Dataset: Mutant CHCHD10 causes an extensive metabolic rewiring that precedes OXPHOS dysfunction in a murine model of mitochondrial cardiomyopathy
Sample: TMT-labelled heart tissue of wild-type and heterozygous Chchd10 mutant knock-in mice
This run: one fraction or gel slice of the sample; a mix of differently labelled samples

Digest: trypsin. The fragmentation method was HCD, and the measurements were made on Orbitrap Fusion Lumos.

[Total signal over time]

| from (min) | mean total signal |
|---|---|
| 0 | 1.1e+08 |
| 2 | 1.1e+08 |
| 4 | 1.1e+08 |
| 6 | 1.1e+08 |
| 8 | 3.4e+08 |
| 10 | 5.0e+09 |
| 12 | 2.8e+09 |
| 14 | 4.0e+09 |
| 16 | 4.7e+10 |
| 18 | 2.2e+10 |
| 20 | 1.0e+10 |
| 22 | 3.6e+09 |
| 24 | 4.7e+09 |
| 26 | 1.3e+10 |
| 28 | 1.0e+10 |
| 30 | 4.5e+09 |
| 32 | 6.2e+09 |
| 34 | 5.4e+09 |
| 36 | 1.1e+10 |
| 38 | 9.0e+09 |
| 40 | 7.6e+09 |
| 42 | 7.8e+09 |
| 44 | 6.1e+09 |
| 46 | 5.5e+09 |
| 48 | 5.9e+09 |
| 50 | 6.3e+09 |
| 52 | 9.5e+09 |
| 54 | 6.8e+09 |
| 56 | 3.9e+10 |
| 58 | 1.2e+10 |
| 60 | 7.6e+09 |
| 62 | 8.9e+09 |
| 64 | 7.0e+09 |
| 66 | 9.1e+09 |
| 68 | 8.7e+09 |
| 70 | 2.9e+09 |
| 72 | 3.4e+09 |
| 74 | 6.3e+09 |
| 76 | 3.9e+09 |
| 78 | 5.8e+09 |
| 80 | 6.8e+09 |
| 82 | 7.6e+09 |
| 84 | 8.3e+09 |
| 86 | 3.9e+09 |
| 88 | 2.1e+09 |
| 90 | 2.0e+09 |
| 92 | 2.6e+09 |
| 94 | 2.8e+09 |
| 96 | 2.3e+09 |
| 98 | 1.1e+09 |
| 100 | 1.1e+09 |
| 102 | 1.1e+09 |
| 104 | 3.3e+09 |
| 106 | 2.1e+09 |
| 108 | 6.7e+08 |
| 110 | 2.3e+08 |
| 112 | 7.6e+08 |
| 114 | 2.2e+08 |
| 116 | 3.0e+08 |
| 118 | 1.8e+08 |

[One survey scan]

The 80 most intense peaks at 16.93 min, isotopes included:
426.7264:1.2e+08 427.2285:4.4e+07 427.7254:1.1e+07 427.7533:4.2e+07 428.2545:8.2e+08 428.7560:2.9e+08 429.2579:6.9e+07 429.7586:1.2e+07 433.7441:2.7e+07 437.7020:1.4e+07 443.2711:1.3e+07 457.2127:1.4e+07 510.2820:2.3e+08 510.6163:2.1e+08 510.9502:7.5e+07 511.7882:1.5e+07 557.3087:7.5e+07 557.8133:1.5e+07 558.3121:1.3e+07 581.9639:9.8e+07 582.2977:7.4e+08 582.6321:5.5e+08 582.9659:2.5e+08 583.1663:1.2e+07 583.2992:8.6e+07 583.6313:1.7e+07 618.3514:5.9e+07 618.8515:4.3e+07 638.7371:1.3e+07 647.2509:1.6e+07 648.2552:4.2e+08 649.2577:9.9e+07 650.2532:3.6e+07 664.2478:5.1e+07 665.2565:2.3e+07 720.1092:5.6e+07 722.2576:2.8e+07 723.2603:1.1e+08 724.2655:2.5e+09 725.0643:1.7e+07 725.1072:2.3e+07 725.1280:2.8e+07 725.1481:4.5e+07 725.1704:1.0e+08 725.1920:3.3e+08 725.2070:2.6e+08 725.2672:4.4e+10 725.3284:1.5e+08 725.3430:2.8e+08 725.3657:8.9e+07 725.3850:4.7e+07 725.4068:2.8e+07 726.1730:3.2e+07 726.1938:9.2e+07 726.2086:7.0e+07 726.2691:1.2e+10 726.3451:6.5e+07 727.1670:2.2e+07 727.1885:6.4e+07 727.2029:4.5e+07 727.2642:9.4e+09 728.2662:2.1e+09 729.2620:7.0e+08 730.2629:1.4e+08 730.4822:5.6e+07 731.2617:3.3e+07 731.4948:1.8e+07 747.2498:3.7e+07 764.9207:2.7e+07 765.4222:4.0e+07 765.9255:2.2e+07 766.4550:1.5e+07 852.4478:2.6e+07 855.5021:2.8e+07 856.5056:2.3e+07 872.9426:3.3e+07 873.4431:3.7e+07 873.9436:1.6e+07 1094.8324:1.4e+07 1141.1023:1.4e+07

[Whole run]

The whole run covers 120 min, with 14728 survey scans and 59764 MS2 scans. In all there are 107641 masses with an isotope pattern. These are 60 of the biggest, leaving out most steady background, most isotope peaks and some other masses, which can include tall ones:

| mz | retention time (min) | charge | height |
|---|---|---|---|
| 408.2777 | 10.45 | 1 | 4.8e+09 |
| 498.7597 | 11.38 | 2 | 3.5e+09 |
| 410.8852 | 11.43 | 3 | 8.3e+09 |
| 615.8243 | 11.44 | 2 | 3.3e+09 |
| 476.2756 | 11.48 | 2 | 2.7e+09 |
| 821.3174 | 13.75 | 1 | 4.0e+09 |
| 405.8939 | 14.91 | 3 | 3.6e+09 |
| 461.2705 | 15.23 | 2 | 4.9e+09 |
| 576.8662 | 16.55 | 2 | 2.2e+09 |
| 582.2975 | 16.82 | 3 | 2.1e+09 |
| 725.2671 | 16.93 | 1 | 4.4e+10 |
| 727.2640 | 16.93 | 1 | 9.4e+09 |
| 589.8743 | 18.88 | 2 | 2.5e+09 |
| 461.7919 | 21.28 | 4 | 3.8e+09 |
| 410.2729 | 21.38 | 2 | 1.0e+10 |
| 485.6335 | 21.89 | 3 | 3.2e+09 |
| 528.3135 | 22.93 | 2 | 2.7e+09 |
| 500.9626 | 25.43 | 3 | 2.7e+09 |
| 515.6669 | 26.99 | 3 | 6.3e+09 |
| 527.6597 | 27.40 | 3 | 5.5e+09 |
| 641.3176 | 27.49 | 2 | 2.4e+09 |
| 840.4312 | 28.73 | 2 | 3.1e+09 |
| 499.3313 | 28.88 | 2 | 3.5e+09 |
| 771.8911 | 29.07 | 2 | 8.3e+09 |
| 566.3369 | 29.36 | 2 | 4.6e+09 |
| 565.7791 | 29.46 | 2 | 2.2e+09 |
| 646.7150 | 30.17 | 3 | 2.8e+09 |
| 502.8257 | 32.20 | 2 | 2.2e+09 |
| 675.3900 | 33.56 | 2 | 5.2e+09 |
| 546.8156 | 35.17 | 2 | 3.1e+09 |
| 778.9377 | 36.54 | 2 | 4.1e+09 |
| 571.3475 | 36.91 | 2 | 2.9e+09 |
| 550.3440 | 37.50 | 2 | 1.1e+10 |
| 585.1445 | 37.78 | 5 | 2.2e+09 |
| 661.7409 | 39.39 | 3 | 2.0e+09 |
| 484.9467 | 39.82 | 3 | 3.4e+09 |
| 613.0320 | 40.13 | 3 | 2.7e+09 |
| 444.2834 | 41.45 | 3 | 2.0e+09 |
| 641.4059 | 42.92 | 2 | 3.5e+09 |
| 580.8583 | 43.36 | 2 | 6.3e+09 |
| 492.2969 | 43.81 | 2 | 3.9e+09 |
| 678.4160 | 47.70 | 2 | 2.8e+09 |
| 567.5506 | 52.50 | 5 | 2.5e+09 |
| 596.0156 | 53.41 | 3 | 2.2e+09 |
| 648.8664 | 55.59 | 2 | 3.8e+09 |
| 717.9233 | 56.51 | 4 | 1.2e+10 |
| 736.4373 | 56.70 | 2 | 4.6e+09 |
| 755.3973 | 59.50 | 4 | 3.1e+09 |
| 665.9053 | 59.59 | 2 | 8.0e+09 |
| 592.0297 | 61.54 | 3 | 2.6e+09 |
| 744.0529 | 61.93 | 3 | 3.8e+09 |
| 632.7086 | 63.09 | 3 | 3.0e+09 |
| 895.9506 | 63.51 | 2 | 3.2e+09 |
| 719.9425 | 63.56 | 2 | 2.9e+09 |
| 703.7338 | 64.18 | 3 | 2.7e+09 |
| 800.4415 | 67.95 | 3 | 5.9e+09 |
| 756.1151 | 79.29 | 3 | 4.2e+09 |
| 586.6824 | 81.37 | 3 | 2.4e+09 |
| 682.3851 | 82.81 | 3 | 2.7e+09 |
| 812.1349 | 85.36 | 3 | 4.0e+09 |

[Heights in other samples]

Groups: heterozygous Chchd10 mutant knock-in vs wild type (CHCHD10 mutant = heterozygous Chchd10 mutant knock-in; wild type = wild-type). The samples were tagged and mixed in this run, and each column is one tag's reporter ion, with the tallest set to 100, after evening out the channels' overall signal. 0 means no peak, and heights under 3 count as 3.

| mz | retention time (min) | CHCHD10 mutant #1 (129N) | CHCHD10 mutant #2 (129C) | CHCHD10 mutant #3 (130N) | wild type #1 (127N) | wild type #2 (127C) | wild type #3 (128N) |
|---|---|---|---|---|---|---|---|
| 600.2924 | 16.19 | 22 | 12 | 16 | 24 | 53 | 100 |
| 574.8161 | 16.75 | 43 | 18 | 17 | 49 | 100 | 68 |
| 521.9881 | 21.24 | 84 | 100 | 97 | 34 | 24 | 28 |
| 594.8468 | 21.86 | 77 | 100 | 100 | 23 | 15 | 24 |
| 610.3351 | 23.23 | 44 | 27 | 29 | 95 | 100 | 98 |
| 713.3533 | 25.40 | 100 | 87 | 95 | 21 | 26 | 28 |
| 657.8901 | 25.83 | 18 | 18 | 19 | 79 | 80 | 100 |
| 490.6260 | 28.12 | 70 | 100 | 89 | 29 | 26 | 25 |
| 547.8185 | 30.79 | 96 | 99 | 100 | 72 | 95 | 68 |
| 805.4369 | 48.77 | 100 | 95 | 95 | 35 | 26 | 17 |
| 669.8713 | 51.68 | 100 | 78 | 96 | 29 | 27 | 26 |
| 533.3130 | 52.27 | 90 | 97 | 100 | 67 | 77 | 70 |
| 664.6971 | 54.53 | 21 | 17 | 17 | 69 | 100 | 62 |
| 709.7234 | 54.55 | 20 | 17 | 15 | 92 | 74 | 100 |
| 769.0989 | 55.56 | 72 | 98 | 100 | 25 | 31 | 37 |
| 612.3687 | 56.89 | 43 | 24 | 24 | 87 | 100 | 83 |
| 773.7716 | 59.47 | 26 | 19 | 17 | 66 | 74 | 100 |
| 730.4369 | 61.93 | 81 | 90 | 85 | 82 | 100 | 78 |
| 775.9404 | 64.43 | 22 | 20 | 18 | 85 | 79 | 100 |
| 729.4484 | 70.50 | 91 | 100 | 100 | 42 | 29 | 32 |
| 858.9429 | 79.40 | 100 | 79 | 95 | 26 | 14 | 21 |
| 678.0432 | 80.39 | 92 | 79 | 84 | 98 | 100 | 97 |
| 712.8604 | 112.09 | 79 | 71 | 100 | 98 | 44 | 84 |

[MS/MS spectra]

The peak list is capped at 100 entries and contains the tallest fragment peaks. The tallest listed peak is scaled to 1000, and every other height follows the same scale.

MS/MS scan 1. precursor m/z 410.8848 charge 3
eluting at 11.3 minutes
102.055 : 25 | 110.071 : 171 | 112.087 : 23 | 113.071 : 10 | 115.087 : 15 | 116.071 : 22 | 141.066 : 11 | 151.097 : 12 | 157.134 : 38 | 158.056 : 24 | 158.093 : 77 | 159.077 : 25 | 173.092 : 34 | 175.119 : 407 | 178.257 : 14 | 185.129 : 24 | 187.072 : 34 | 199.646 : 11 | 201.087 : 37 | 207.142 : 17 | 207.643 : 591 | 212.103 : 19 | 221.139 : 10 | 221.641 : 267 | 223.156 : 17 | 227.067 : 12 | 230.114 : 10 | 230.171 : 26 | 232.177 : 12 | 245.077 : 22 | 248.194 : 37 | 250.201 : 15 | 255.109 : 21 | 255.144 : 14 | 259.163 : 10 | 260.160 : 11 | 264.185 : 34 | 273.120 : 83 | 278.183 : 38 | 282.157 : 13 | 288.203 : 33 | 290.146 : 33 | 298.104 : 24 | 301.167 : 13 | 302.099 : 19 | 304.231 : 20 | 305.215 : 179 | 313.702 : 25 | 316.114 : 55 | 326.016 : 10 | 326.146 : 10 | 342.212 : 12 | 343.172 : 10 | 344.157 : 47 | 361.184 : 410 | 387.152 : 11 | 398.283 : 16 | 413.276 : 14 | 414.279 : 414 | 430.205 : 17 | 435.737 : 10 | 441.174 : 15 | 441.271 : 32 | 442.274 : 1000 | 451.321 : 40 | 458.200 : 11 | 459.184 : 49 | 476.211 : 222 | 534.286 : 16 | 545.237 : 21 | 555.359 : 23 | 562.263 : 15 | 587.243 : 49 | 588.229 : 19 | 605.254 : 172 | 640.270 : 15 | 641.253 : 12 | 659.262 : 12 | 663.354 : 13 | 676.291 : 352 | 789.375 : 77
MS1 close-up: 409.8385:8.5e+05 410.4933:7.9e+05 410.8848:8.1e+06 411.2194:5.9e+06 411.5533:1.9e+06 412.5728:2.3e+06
Interpreted peaks:
m/z 175.119: y1
m/z 290.146: y2
m/z 361.184: y3
m/z 476.211: y4
m/z 605.254: y5
m/z 676.291: y6
m/z 789.375: y7
m/z 442.274: b1
m/z 221.641: b1++
m/z 555.359: b2
m/z 278.183: b2++
m/z 313.702: b3++
m/z 435.737: b5++
m/z 158.093: y1-NH3
m/z 273.120: y2-NH3
m/z 343.172: y3-H2O
m/z 344.157: y3-NH3
m/z 458.200: y4-H2O
m/z 459.184: y4-NH3
m/z 587.243: y5-H2O
m/z 588.229: y5-NH3
m/z 659.262: y6-NH3
m/z 414.279: a1
m/z 157.134: int IA-CO
m/z 159.077: int DA-CO
m/z 173.092: int AE-CO
m/z 185.129: int IA
m/z 187.072: int DA
m/z 201.087: int AE
m/z 227.067: int ED-H2O
m/z 245.077: int ED
m/z 298.104: int AED-H2O
m/z 302.099: int DAD
m/z 316.114: int AED
m/z 387.152: int AEDA
m/z 102.055: imm. E
m/z 110.071: imm. H
m/z 112.087: imm. R-NH3
m/z 305.215: whole tag
Candidate: (tmtpro)-HIAEDADR (confident, 99%)
Protein: Tropomyosin alpha-1 chain (Tpm1, P58771)

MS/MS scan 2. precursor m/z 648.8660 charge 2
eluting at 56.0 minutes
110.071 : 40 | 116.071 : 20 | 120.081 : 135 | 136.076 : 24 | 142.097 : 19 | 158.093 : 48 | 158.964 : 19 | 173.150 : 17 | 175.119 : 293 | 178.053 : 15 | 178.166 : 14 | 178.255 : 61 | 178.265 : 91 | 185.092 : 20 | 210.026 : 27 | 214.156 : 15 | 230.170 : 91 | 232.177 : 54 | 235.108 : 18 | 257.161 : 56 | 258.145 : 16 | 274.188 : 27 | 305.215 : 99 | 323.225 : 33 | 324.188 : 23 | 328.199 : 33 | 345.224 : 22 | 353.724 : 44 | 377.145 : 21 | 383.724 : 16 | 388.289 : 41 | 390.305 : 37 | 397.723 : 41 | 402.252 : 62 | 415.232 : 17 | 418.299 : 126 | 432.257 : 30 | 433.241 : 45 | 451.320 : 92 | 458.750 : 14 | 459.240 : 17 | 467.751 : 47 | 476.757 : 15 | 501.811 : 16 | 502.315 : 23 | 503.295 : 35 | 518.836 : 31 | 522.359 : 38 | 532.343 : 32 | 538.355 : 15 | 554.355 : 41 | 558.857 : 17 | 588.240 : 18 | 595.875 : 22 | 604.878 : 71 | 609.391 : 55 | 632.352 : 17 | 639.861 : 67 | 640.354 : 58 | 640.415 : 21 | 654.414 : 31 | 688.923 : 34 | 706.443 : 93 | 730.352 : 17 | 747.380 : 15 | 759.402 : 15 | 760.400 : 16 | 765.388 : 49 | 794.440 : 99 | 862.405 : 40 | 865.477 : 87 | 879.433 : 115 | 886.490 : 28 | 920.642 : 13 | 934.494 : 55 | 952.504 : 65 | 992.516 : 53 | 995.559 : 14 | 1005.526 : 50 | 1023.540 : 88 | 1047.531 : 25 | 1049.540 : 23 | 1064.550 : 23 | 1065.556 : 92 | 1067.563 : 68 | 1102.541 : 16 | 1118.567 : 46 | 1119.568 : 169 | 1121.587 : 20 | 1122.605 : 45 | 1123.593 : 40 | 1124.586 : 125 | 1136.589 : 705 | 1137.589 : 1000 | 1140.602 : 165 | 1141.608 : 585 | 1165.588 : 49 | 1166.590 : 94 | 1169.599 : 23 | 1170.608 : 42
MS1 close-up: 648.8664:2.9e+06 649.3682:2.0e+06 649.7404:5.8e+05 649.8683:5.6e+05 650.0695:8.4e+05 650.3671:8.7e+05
Interpreted peaks:
m/z 175.119: y1
m/z 274.188: y2
m/z 345.224: y3
m/z 432.257: y4
m/z 503.295: y5
m/z 765.388: y7
m/z 879.433: y8
m/z 418.299: b1
m/z 532.343: b2
m/z 794.440: b4
m/z 865.477: b5
m/z 952.504: b6
m/z 1023.540: b7
m/z 1122.605: b8
m/z 158.093: y1-NH3
m/z 257.161: y2-NH3
m/z 328.199: y3-NH3
m/z 415.232: y4-NH3
m/z 632.352: y6-H2O
m/z 747.380: y7-H2O
m/z 862.405: y8-NH3
m/z 934.494: b6-H2O
m/z 1005.526: b7-H2O
m/z 390.305: a1
m/z 639.861: precursor-H2O++
m/z 640.354: precursor-NH3++
m/z 258.145: int SAV
m/z 377.145: int NDF
m/z 120.081: imm. F
m/z 305.215: whole tag
Candidate: (tmtpro)-LNDFASAVR (confident, 99%)
Protein: Cytochrome c oxidase subunit 5A, mitochondrial (Cox5a, P12787)

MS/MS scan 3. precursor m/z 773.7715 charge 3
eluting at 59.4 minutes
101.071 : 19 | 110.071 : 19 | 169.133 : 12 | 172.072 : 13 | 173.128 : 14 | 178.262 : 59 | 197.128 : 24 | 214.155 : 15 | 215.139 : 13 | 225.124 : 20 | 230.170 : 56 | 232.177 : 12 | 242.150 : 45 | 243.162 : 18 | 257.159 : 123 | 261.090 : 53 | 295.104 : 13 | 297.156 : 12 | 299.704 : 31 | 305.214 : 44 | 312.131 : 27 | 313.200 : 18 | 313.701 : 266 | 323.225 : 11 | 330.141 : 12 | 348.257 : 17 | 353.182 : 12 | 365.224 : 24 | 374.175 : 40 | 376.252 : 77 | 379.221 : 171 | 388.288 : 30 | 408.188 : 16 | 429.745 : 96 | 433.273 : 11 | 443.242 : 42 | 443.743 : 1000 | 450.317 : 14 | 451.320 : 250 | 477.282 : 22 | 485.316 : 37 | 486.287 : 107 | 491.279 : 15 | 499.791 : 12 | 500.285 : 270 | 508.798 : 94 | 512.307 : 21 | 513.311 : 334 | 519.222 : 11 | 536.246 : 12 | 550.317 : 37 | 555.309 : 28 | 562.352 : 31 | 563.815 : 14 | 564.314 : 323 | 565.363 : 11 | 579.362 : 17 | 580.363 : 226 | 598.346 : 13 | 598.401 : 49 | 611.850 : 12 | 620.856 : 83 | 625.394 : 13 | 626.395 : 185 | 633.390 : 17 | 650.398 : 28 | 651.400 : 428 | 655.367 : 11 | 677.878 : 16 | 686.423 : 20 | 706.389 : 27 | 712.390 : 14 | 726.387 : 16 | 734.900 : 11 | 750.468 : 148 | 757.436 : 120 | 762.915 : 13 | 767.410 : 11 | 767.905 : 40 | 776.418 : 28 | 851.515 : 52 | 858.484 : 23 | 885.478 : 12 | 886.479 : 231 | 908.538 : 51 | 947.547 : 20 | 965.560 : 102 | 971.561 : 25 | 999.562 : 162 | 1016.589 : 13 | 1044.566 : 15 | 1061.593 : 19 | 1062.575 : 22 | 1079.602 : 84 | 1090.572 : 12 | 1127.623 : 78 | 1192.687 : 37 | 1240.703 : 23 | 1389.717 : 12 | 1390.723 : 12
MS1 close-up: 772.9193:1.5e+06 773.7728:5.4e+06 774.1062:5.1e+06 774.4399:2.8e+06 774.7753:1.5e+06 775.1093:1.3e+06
Interpreted peaks:
m/z 451.320: y1
m/z 580.363: y2
m/z 651.400: y3
m/z 750.468: y4
m/z 851.515: y5
m/z 908.538: y6
m/z 965.560: y7
m/z 1079.602: y8
m/z 1192.687: y9
m/z 376.252: b1
m/z 513.311: b2
m/z 257.159: b2++
m/z 626.395: b3
m/z 313.701: b3++
m/z 757.436: b4
m/z 379.221: b4++
m/z 886.479: b5
m/z 443.743: b5++
m/z 999.562: b6
m/z 500.285: b6++
m/z 1127.623: b7
m/z 564.314: b7++
m/z 1240.703: b8
m/z 620.856: b8++
m/z 677.878: b9++
m/z 706.389: b10++
m/z 734.900: b11++
m/z 562.352: y2-H2O
m/z 633.390: y3-H2O
m/z 947.547: y7-H2O
m/z 1061.593: y8-H2O
m/z 1062.575: y8-NH3
m/z 491.279: b6-H2O++
m/z 555.309: b7-H2O++
m/z 611.850: b8-H2O++
m/z 726.387: b11-NH3++
m/z 776.418: b12-H2O++
m/z 348.257: a1
m/z 485.316: a2
m/z 598.401: a3
m/z 858.484: a5
m/z 971.561: a6
m/z 172.072: int NG
m/z 214.155: int IQ-CO
m/z 242.150: int IQ
m/z 261.090: int ME
m/z 330.141: int NGGT
m/z 374.175: int IME
m/z 101.071: imm. Q
m/z 110.071: imm. H
m/z 305.214: whole tag
Candidate: (tmtpro)-AHIMEIQLNGGTVAEK(tmtpro) (confident, 99%)
Protein: Large ribosomal subunit protein uL3-like (Rpl3l, E9PWZ3)

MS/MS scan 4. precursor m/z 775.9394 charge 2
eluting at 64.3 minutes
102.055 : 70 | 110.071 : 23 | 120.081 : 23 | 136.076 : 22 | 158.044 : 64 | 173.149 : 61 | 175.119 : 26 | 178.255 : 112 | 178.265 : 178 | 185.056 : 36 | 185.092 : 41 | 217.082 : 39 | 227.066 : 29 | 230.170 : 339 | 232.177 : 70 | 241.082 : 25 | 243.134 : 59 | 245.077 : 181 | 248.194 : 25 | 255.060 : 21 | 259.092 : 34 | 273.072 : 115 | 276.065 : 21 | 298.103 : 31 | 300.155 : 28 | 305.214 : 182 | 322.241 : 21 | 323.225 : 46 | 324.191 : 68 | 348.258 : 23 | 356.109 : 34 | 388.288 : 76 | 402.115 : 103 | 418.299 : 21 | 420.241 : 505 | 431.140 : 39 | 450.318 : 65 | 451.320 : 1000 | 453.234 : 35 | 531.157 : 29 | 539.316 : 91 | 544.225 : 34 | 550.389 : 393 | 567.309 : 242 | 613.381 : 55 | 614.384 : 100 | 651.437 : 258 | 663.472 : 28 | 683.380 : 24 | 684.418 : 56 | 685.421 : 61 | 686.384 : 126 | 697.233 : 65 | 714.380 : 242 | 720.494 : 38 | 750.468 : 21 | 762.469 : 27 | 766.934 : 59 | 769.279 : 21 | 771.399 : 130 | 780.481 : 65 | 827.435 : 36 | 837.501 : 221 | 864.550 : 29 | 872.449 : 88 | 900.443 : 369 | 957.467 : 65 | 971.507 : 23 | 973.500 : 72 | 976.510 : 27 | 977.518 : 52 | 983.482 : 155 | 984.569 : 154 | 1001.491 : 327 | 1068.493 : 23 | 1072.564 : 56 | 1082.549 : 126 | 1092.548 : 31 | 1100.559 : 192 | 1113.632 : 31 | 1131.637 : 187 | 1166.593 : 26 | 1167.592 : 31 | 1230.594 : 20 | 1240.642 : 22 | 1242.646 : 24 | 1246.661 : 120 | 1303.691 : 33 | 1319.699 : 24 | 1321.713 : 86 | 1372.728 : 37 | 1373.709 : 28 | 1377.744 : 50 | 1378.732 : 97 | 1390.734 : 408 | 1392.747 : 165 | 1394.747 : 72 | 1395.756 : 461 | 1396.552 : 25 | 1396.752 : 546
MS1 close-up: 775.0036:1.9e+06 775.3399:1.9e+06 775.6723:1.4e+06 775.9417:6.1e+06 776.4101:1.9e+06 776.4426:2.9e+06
Interpreted peaks:
m/z 451.320: y1
m/z 550.389: y2
m/z 651.437: y3
m/z 780.481: y4
m/z 837.501: y5
m/z 984.569: y6
m/z 1131.637: y7
m/z 420.241: b1
m/z 567.309: b2
m/z 714.380: b3
m/z 771.399: b4
m/z 900.443: b5
m/z 1001.491: b6
m/z 1100.559: b7
m/z 762.469: y4-H2O
m/z 1113.632: y7-H2O
m/z 983.482: b6-H2O
m/z 1082.549: b7-H2O
m/z 539.316: a2
m/z 686.384: a3
m/z 872.449: a5
m/z 973.500: a6
m/z 1072.564: a7
m/z 766.934: precursor-H2O++
m/z 102.055: imm. E
m/z 120.081: imm. F
m/z 305.214: whole tag
Candidate: (tmtpro)-DFFGETVK(tmtpro) (confident, 99%)
Protein: Glutathione S-transferase kappa 1 (Gstk1, Q9DCM2)

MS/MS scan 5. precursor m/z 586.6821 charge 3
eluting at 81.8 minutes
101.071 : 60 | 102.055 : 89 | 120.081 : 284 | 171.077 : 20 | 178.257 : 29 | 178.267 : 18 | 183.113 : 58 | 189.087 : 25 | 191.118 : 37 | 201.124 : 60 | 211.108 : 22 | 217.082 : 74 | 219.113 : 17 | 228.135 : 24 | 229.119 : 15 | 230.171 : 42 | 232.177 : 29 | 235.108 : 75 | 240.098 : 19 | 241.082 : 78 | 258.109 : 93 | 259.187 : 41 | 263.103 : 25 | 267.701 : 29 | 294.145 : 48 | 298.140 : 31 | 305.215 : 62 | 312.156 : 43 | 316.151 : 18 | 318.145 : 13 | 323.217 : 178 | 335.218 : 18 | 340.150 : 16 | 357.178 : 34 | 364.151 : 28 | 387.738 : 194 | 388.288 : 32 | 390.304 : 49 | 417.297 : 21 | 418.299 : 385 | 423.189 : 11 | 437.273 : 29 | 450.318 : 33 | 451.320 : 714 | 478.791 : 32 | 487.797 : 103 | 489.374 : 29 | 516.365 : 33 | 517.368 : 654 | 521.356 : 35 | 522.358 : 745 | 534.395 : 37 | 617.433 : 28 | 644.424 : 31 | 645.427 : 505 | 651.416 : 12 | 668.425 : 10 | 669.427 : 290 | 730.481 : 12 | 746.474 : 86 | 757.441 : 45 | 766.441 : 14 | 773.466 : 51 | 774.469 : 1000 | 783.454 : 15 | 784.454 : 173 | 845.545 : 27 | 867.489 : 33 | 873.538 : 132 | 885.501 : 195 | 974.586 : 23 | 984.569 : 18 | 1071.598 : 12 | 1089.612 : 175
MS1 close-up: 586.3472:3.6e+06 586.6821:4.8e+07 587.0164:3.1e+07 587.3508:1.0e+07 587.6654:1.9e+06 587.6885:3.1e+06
Interpreted peaks:
m/z 451.320: y1
m/z 522.358: y2
m/z 669.427: y3
m/z 335.218: y3++
m/z 784.454: y4
m/z 885.501: y5
m/z 984.569: y6
m/z 418.299: b1
m/z 517.368: b2
m/z 645.427: b3
m/z 774.469: b4
m/z 873.538: b5
m/z 974.586: b6
m/z 1089.612: b7
m/z 651.416: y3-H2O
m/z 766.441: y4-H2O
m/z 867.489: y5-H2O
m/z 757.441: b4-NH3
m/z 1071.598: b7-H2O
m/z 390.304: a1
m/z 489.374: a2
m/z 617.433: a3
m/z 746.474: a4
m/z 845.545: a5
m/z 183.113: int VT-H2O
m/z 189.087: int TD-CO
m/z 191.118: int FA-CO
m/z 201.124: int VT
m/z 211.108: int EV-H2O
m/z 217.082: int TD
m/z 219.113: int FA
m/z 228.135: int VQ
m/z 229.119: int EV
m/z 235.108: int DF-CO
m/z 240.098: int QE-H2O
m/z 258.109: int QE
m/z 263.103: int DF
m/z 298.140: int VTD-H2O
m/z 316.151: int VTD
m/z 357.178: int VQE
m/z 364.151: int TDF
m/z 101.071: imm. Q
m/z 102.055: imm. E
m/z 120.081: imm. F
m/z 305.215: whole tag
Candidate: (tmtpro)-LVQEVTDFAK(tmtpro) (confident, 99%)
Protein: Albumin (Alb, P07724)

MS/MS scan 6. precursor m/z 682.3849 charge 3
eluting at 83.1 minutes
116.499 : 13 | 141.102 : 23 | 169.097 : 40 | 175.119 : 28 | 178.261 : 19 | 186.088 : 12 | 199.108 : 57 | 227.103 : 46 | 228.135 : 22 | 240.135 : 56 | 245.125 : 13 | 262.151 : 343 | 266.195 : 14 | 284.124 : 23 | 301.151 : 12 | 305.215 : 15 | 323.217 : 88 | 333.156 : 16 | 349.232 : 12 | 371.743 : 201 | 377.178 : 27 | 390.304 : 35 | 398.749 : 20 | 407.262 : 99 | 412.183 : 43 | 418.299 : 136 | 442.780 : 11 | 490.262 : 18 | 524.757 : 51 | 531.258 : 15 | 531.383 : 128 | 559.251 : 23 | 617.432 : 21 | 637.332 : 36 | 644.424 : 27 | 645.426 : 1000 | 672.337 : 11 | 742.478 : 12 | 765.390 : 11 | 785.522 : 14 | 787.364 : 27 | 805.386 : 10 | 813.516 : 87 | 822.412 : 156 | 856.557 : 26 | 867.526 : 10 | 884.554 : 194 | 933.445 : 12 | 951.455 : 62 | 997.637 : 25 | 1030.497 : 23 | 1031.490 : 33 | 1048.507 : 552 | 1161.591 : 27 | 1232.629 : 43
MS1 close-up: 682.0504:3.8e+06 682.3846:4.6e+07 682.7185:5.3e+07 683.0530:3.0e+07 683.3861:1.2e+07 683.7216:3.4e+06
Interpreted peaks:
m/z 175.119: y1
m/z 262.151: y2
m/z 377.178: y3
m/z 490.262: y4
m/z 637.332: y5
m/z 765.390: y6
m/z 822.412: y7
m/z 951.455: y8
m/z 1048.507: y9
m/z 524.757: y9++
m/z 1161.591: y10
m/z 1232.629: y11
m/z 418.299: b1
m/z 531.383: b2
m/z 645.426: b3
m/z 742.478: b4
m/z 813.516: b5
m/z 884.554: b6
m/z 997.637: b7
m/z 245.125: y2-NH3
m/z 805.386: y7-NH3
m/z 933.445: y8-H2O
m/z 1030.497: y9-H2O
m/z 1031.490: y9-NH3
m/z 867.526: b6-NH3
m/z 390.304: a1
m/z 617.432: a3
m/z 785.522: a5
m/z 856.557: a6
m/z 141.102: int PA-CO
m/z 169.097: int PA
m/z 186.088: int GQ
m/z 199.108: int PE-CO
m/z 227.103: int PE
m/z 228.135: int LN
m/z 240.135: int PAA
m/z 284.124: int PEG
m/z 333.156: int GQF
m/z 412.183: int PEGQ
m/z 559.251: int PEGQF
m/z 672.337: int PEGQFI
m/z 305.215: whole tag
Candidate: (tmtpro)-ILNPAAIPEGQFIDSR (confident, 99%)
Protein: Myosin-6 (Myh6, Q02566) (or a close relative)

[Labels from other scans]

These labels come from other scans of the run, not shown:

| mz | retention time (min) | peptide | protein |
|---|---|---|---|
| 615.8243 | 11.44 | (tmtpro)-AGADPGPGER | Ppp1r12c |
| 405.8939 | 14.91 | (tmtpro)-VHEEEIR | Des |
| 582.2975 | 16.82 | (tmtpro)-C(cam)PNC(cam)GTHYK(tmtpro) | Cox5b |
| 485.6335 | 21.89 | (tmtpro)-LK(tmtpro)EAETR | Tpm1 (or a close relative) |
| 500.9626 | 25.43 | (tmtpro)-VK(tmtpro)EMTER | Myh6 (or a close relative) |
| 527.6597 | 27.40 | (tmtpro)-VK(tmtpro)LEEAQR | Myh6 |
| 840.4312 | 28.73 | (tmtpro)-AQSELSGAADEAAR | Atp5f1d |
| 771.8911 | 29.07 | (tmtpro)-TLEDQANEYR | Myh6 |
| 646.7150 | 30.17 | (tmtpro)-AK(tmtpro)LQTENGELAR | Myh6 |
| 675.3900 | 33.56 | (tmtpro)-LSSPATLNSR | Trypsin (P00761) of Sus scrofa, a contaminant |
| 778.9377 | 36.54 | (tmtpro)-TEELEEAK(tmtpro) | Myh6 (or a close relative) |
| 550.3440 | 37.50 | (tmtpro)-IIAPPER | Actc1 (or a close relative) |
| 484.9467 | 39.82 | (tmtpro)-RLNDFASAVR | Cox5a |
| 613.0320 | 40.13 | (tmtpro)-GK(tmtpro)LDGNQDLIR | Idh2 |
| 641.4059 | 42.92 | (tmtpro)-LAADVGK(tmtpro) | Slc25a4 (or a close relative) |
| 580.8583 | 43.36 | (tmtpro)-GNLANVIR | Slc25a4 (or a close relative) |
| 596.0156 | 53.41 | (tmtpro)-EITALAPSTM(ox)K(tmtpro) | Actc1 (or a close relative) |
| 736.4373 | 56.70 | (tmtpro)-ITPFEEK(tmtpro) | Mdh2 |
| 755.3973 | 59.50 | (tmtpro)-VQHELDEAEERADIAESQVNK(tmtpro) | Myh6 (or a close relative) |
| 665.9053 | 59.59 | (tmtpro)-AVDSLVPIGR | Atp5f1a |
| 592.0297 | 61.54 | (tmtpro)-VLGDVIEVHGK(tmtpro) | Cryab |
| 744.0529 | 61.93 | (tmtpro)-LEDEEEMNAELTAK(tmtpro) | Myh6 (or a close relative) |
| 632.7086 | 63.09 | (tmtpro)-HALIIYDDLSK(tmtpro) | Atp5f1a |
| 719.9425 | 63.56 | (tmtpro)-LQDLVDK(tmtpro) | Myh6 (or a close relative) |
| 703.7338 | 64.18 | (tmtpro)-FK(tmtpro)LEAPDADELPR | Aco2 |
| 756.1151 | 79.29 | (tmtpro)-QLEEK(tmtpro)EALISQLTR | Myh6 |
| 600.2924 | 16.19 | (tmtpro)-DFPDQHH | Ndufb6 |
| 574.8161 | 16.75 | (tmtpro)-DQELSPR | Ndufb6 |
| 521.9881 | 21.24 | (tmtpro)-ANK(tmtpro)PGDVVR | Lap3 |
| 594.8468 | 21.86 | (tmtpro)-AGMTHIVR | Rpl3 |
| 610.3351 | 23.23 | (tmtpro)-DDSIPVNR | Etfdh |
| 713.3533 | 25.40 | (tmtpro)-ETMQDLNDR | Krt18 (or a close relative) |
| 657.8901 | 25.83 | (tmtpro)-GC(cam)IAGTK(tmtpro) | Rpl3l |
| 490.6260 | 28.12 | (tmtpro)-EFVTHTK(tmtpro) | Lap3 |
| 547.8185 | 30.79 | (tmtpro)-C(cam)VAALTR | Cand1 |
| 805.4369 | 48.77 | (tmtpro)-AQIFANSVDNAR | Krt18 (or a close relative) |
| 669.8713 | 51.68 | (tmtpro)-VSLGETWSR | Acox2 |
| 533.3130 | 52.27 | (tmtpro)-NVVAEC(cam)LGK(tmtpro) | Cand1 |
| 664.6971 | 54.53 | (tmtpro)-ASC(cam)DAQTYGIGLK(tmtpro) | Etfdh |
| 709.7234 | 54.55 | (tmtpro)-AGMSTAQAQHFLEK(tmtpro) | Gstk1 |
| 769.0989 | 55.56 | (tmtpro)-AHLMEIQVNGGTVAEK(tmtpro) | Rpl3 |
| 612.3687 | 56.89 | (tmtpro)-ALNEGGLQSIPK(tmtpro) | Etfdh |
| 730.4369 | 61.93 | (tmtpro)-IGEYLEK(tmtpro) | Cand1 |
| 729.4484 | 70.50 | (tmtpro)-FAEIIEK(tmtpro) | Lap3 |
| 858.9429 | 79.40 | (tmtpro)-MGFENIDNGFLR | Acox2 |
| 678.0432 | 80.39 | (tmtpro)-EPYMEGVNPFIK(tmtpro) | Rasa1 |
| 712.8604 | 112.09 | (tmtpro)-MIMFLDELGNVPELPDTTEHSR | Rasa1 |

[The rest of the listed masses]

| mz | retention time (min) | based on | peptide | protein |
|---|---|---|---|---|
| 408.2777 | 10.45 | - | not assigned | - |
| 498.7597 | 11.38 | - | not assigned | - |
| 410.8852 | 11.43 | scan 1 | (tmtpro)-HIAEDADR | Tpm1 |
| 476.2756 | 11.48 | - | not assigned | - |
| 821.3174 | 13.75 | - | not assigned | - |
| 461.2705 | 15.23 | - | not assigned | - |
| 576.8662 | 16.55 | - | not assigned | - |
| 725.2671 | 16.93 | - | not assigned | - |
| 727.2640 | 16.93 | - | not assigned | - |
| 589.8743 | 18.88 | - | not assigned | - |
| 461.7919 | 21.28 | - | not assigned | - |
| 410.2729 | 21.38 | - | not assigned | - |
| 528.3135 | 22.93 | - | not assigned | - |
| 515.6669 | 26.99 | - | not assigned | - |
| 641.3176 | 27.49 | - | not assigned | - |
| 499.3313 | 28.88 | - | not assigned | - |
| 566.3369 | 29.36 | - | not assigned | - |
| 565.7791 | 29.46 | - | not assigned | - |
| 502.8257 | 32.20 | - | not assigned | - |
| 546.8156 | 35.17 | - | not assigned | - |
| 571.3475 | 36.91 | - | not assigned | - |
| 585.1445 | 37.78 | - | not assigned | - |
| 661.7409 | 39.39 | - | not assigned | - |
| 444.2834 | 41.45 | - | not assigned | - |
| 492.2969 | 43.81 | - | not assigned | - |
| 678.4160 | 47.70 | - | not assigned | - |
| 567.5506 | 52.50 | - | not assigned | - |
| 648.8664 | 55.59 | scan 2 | (tmtpro)-LNDFASAVR | Cox5a |
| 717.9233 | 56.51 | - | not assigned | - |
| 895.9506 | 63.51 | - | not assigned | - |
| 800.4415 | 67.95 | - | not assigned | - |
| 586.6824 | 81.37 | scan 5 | (tmtpro)-LVQEVTDFAK(tmtpro) | Alb |
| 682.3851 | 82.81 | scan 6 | (tmtpro)-ILNPAAIPEGQFIDSR | Myh6 (or a close relative) |
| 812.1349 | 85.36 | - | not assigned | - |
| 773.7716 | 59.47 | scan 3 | (tmtpro)-AHIMEIQLNGGTVAEK(tmtpro) | Rpl3l |
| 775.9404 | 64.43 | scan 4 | (tmtpro)-DFFGETVK(tmtpro) | Gstk1 |

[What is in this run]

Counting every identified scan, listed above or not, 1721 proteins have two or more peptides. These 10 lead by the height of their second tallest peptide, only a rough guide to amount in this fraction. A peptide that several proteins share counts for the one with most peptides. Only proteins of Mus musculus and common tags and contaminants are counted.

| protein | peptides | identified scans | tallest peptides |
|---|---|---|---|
| Myosin-6 (Myh6, Q02566) | 166 | 525 | 8.3e+09 5.5e+09 4.2e+09 |
| ADP/ATP translocase 1 (Slc25a4, P48962) | 12 | 25 | 6.3e+09 3.5e+09 1.5e+08 |
| Tropomyosin alpha-1 chain (Tpm1, P58771) | 35 | 74 | 8.3e+09 3.4e+09 3.2e+09 |
| Cytochrome c oxidase subunit 5A, mitochondrial (Cox5a, P12787) | 11 | 43 | 3.8e+09 3.4e+09 1.8e+09 |
| ATP synthase F(1) complex subunit alpha, mitochondrial (Atp5f1a, Q03265) | 34 | 115 | 8.0e+09 3.0e+09 3.0e+09 |
| Actin, alpha cardiac muscle 1 (Actc1, P68033) (or a close relative) | 32 | 145 | 1.1e+10 2.2e+09 2.0e+09 |
| Desmin (Des, P31001) | 33 | 72 | 3.6e+09 1.9e+09 1.6e+09 |
| Cytochrome b-c1 complex subunit 1, mitochondrial (Uqcrc1, Q9CZ13) | 16 | 35 | 2.9e+09 1.9e+09 1.8e+08 |
| Albumin (Alb, P07724) | 33 | 125 | 2.4e+09 1.8e+09 1.5e+09 |
| Aconitate hydratase, mitochondrial (Aco2, Q99KI0) | 30 | 60 | 2.7e+09 1.7e+09 5.3e+08 |

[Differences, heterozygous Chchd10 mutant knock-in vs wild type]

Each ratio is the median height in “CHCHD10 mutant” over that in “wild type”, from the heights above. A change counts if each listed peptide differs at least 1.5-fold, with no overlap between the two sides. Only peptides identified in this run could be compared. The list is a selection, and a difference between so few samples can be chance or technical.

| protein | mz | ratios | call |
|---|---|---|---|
| Peroxisomal acyl-coenzyme A oxidase 2 (Acox2, Q9QXD1) | 669.8713, 858.9429 | 3.6, 4.5 | up in CHCHD10 mutant |
| Large ribosomal subunit protein uL3 (Rpl3, P27659) | 594.8468, 769.0989 | 4.3, 3.2 | up in CHCHD10 mutant |
| Keratin, type I cytoskeletal 18 (Krt18, P05784) | 805.4369, 713.3533 | 3.7, 3.7 | up in CHCHD10 mutant |
| Cytosol aminopeptidase (Lap3, Q9CPY7) | 521.9881, 490.6260, 729.4484 | 3.5, 3.4, 3.1 | up in CHCHD10 mutant |
| Cullin-associated NEDD8-dissociated protein 1 (Cand1, Q6ZQ38) | 730.4369, 533.3130, 547.8185 | 1, 1.4, 1.4 | no clear difference |
| Ras GTPase-activating protein 1 (Rasa1, E9PYG6) | 678.0432, 712.8604 | 0.86, 0.94 | no clear difference |
| NADH dehydrogenase [ubiquinone] 1 beta subcomplex subunit 6 (Ndufb6, Q3UIU2) | 574.8161, 600.2924 | 0.26, 0.3 | down in CHCHD10 mutant |
| Electron transfer flavoprotein-ubiquinone oxidoreductase, mitochondrial (Etfdh, Q921G7) | 612.3687, 664.6971, 610.3351 | 0.28, 0.246, 0.3 | down in CHCHD10 mutant |
| Large ribosomal subunit protein uL3-like (Rpl3l, E9PWZ3) | 773.7716, 657.8901 | 0.26, 0.23 | down in CHCHD10 mutant |
| Glutathione S-transferase kappa 1 (Gstk1, Q9DCM2) | 775.9404, 709.7234 | 0.24, 0.18 | down in CHCHD10 mutant |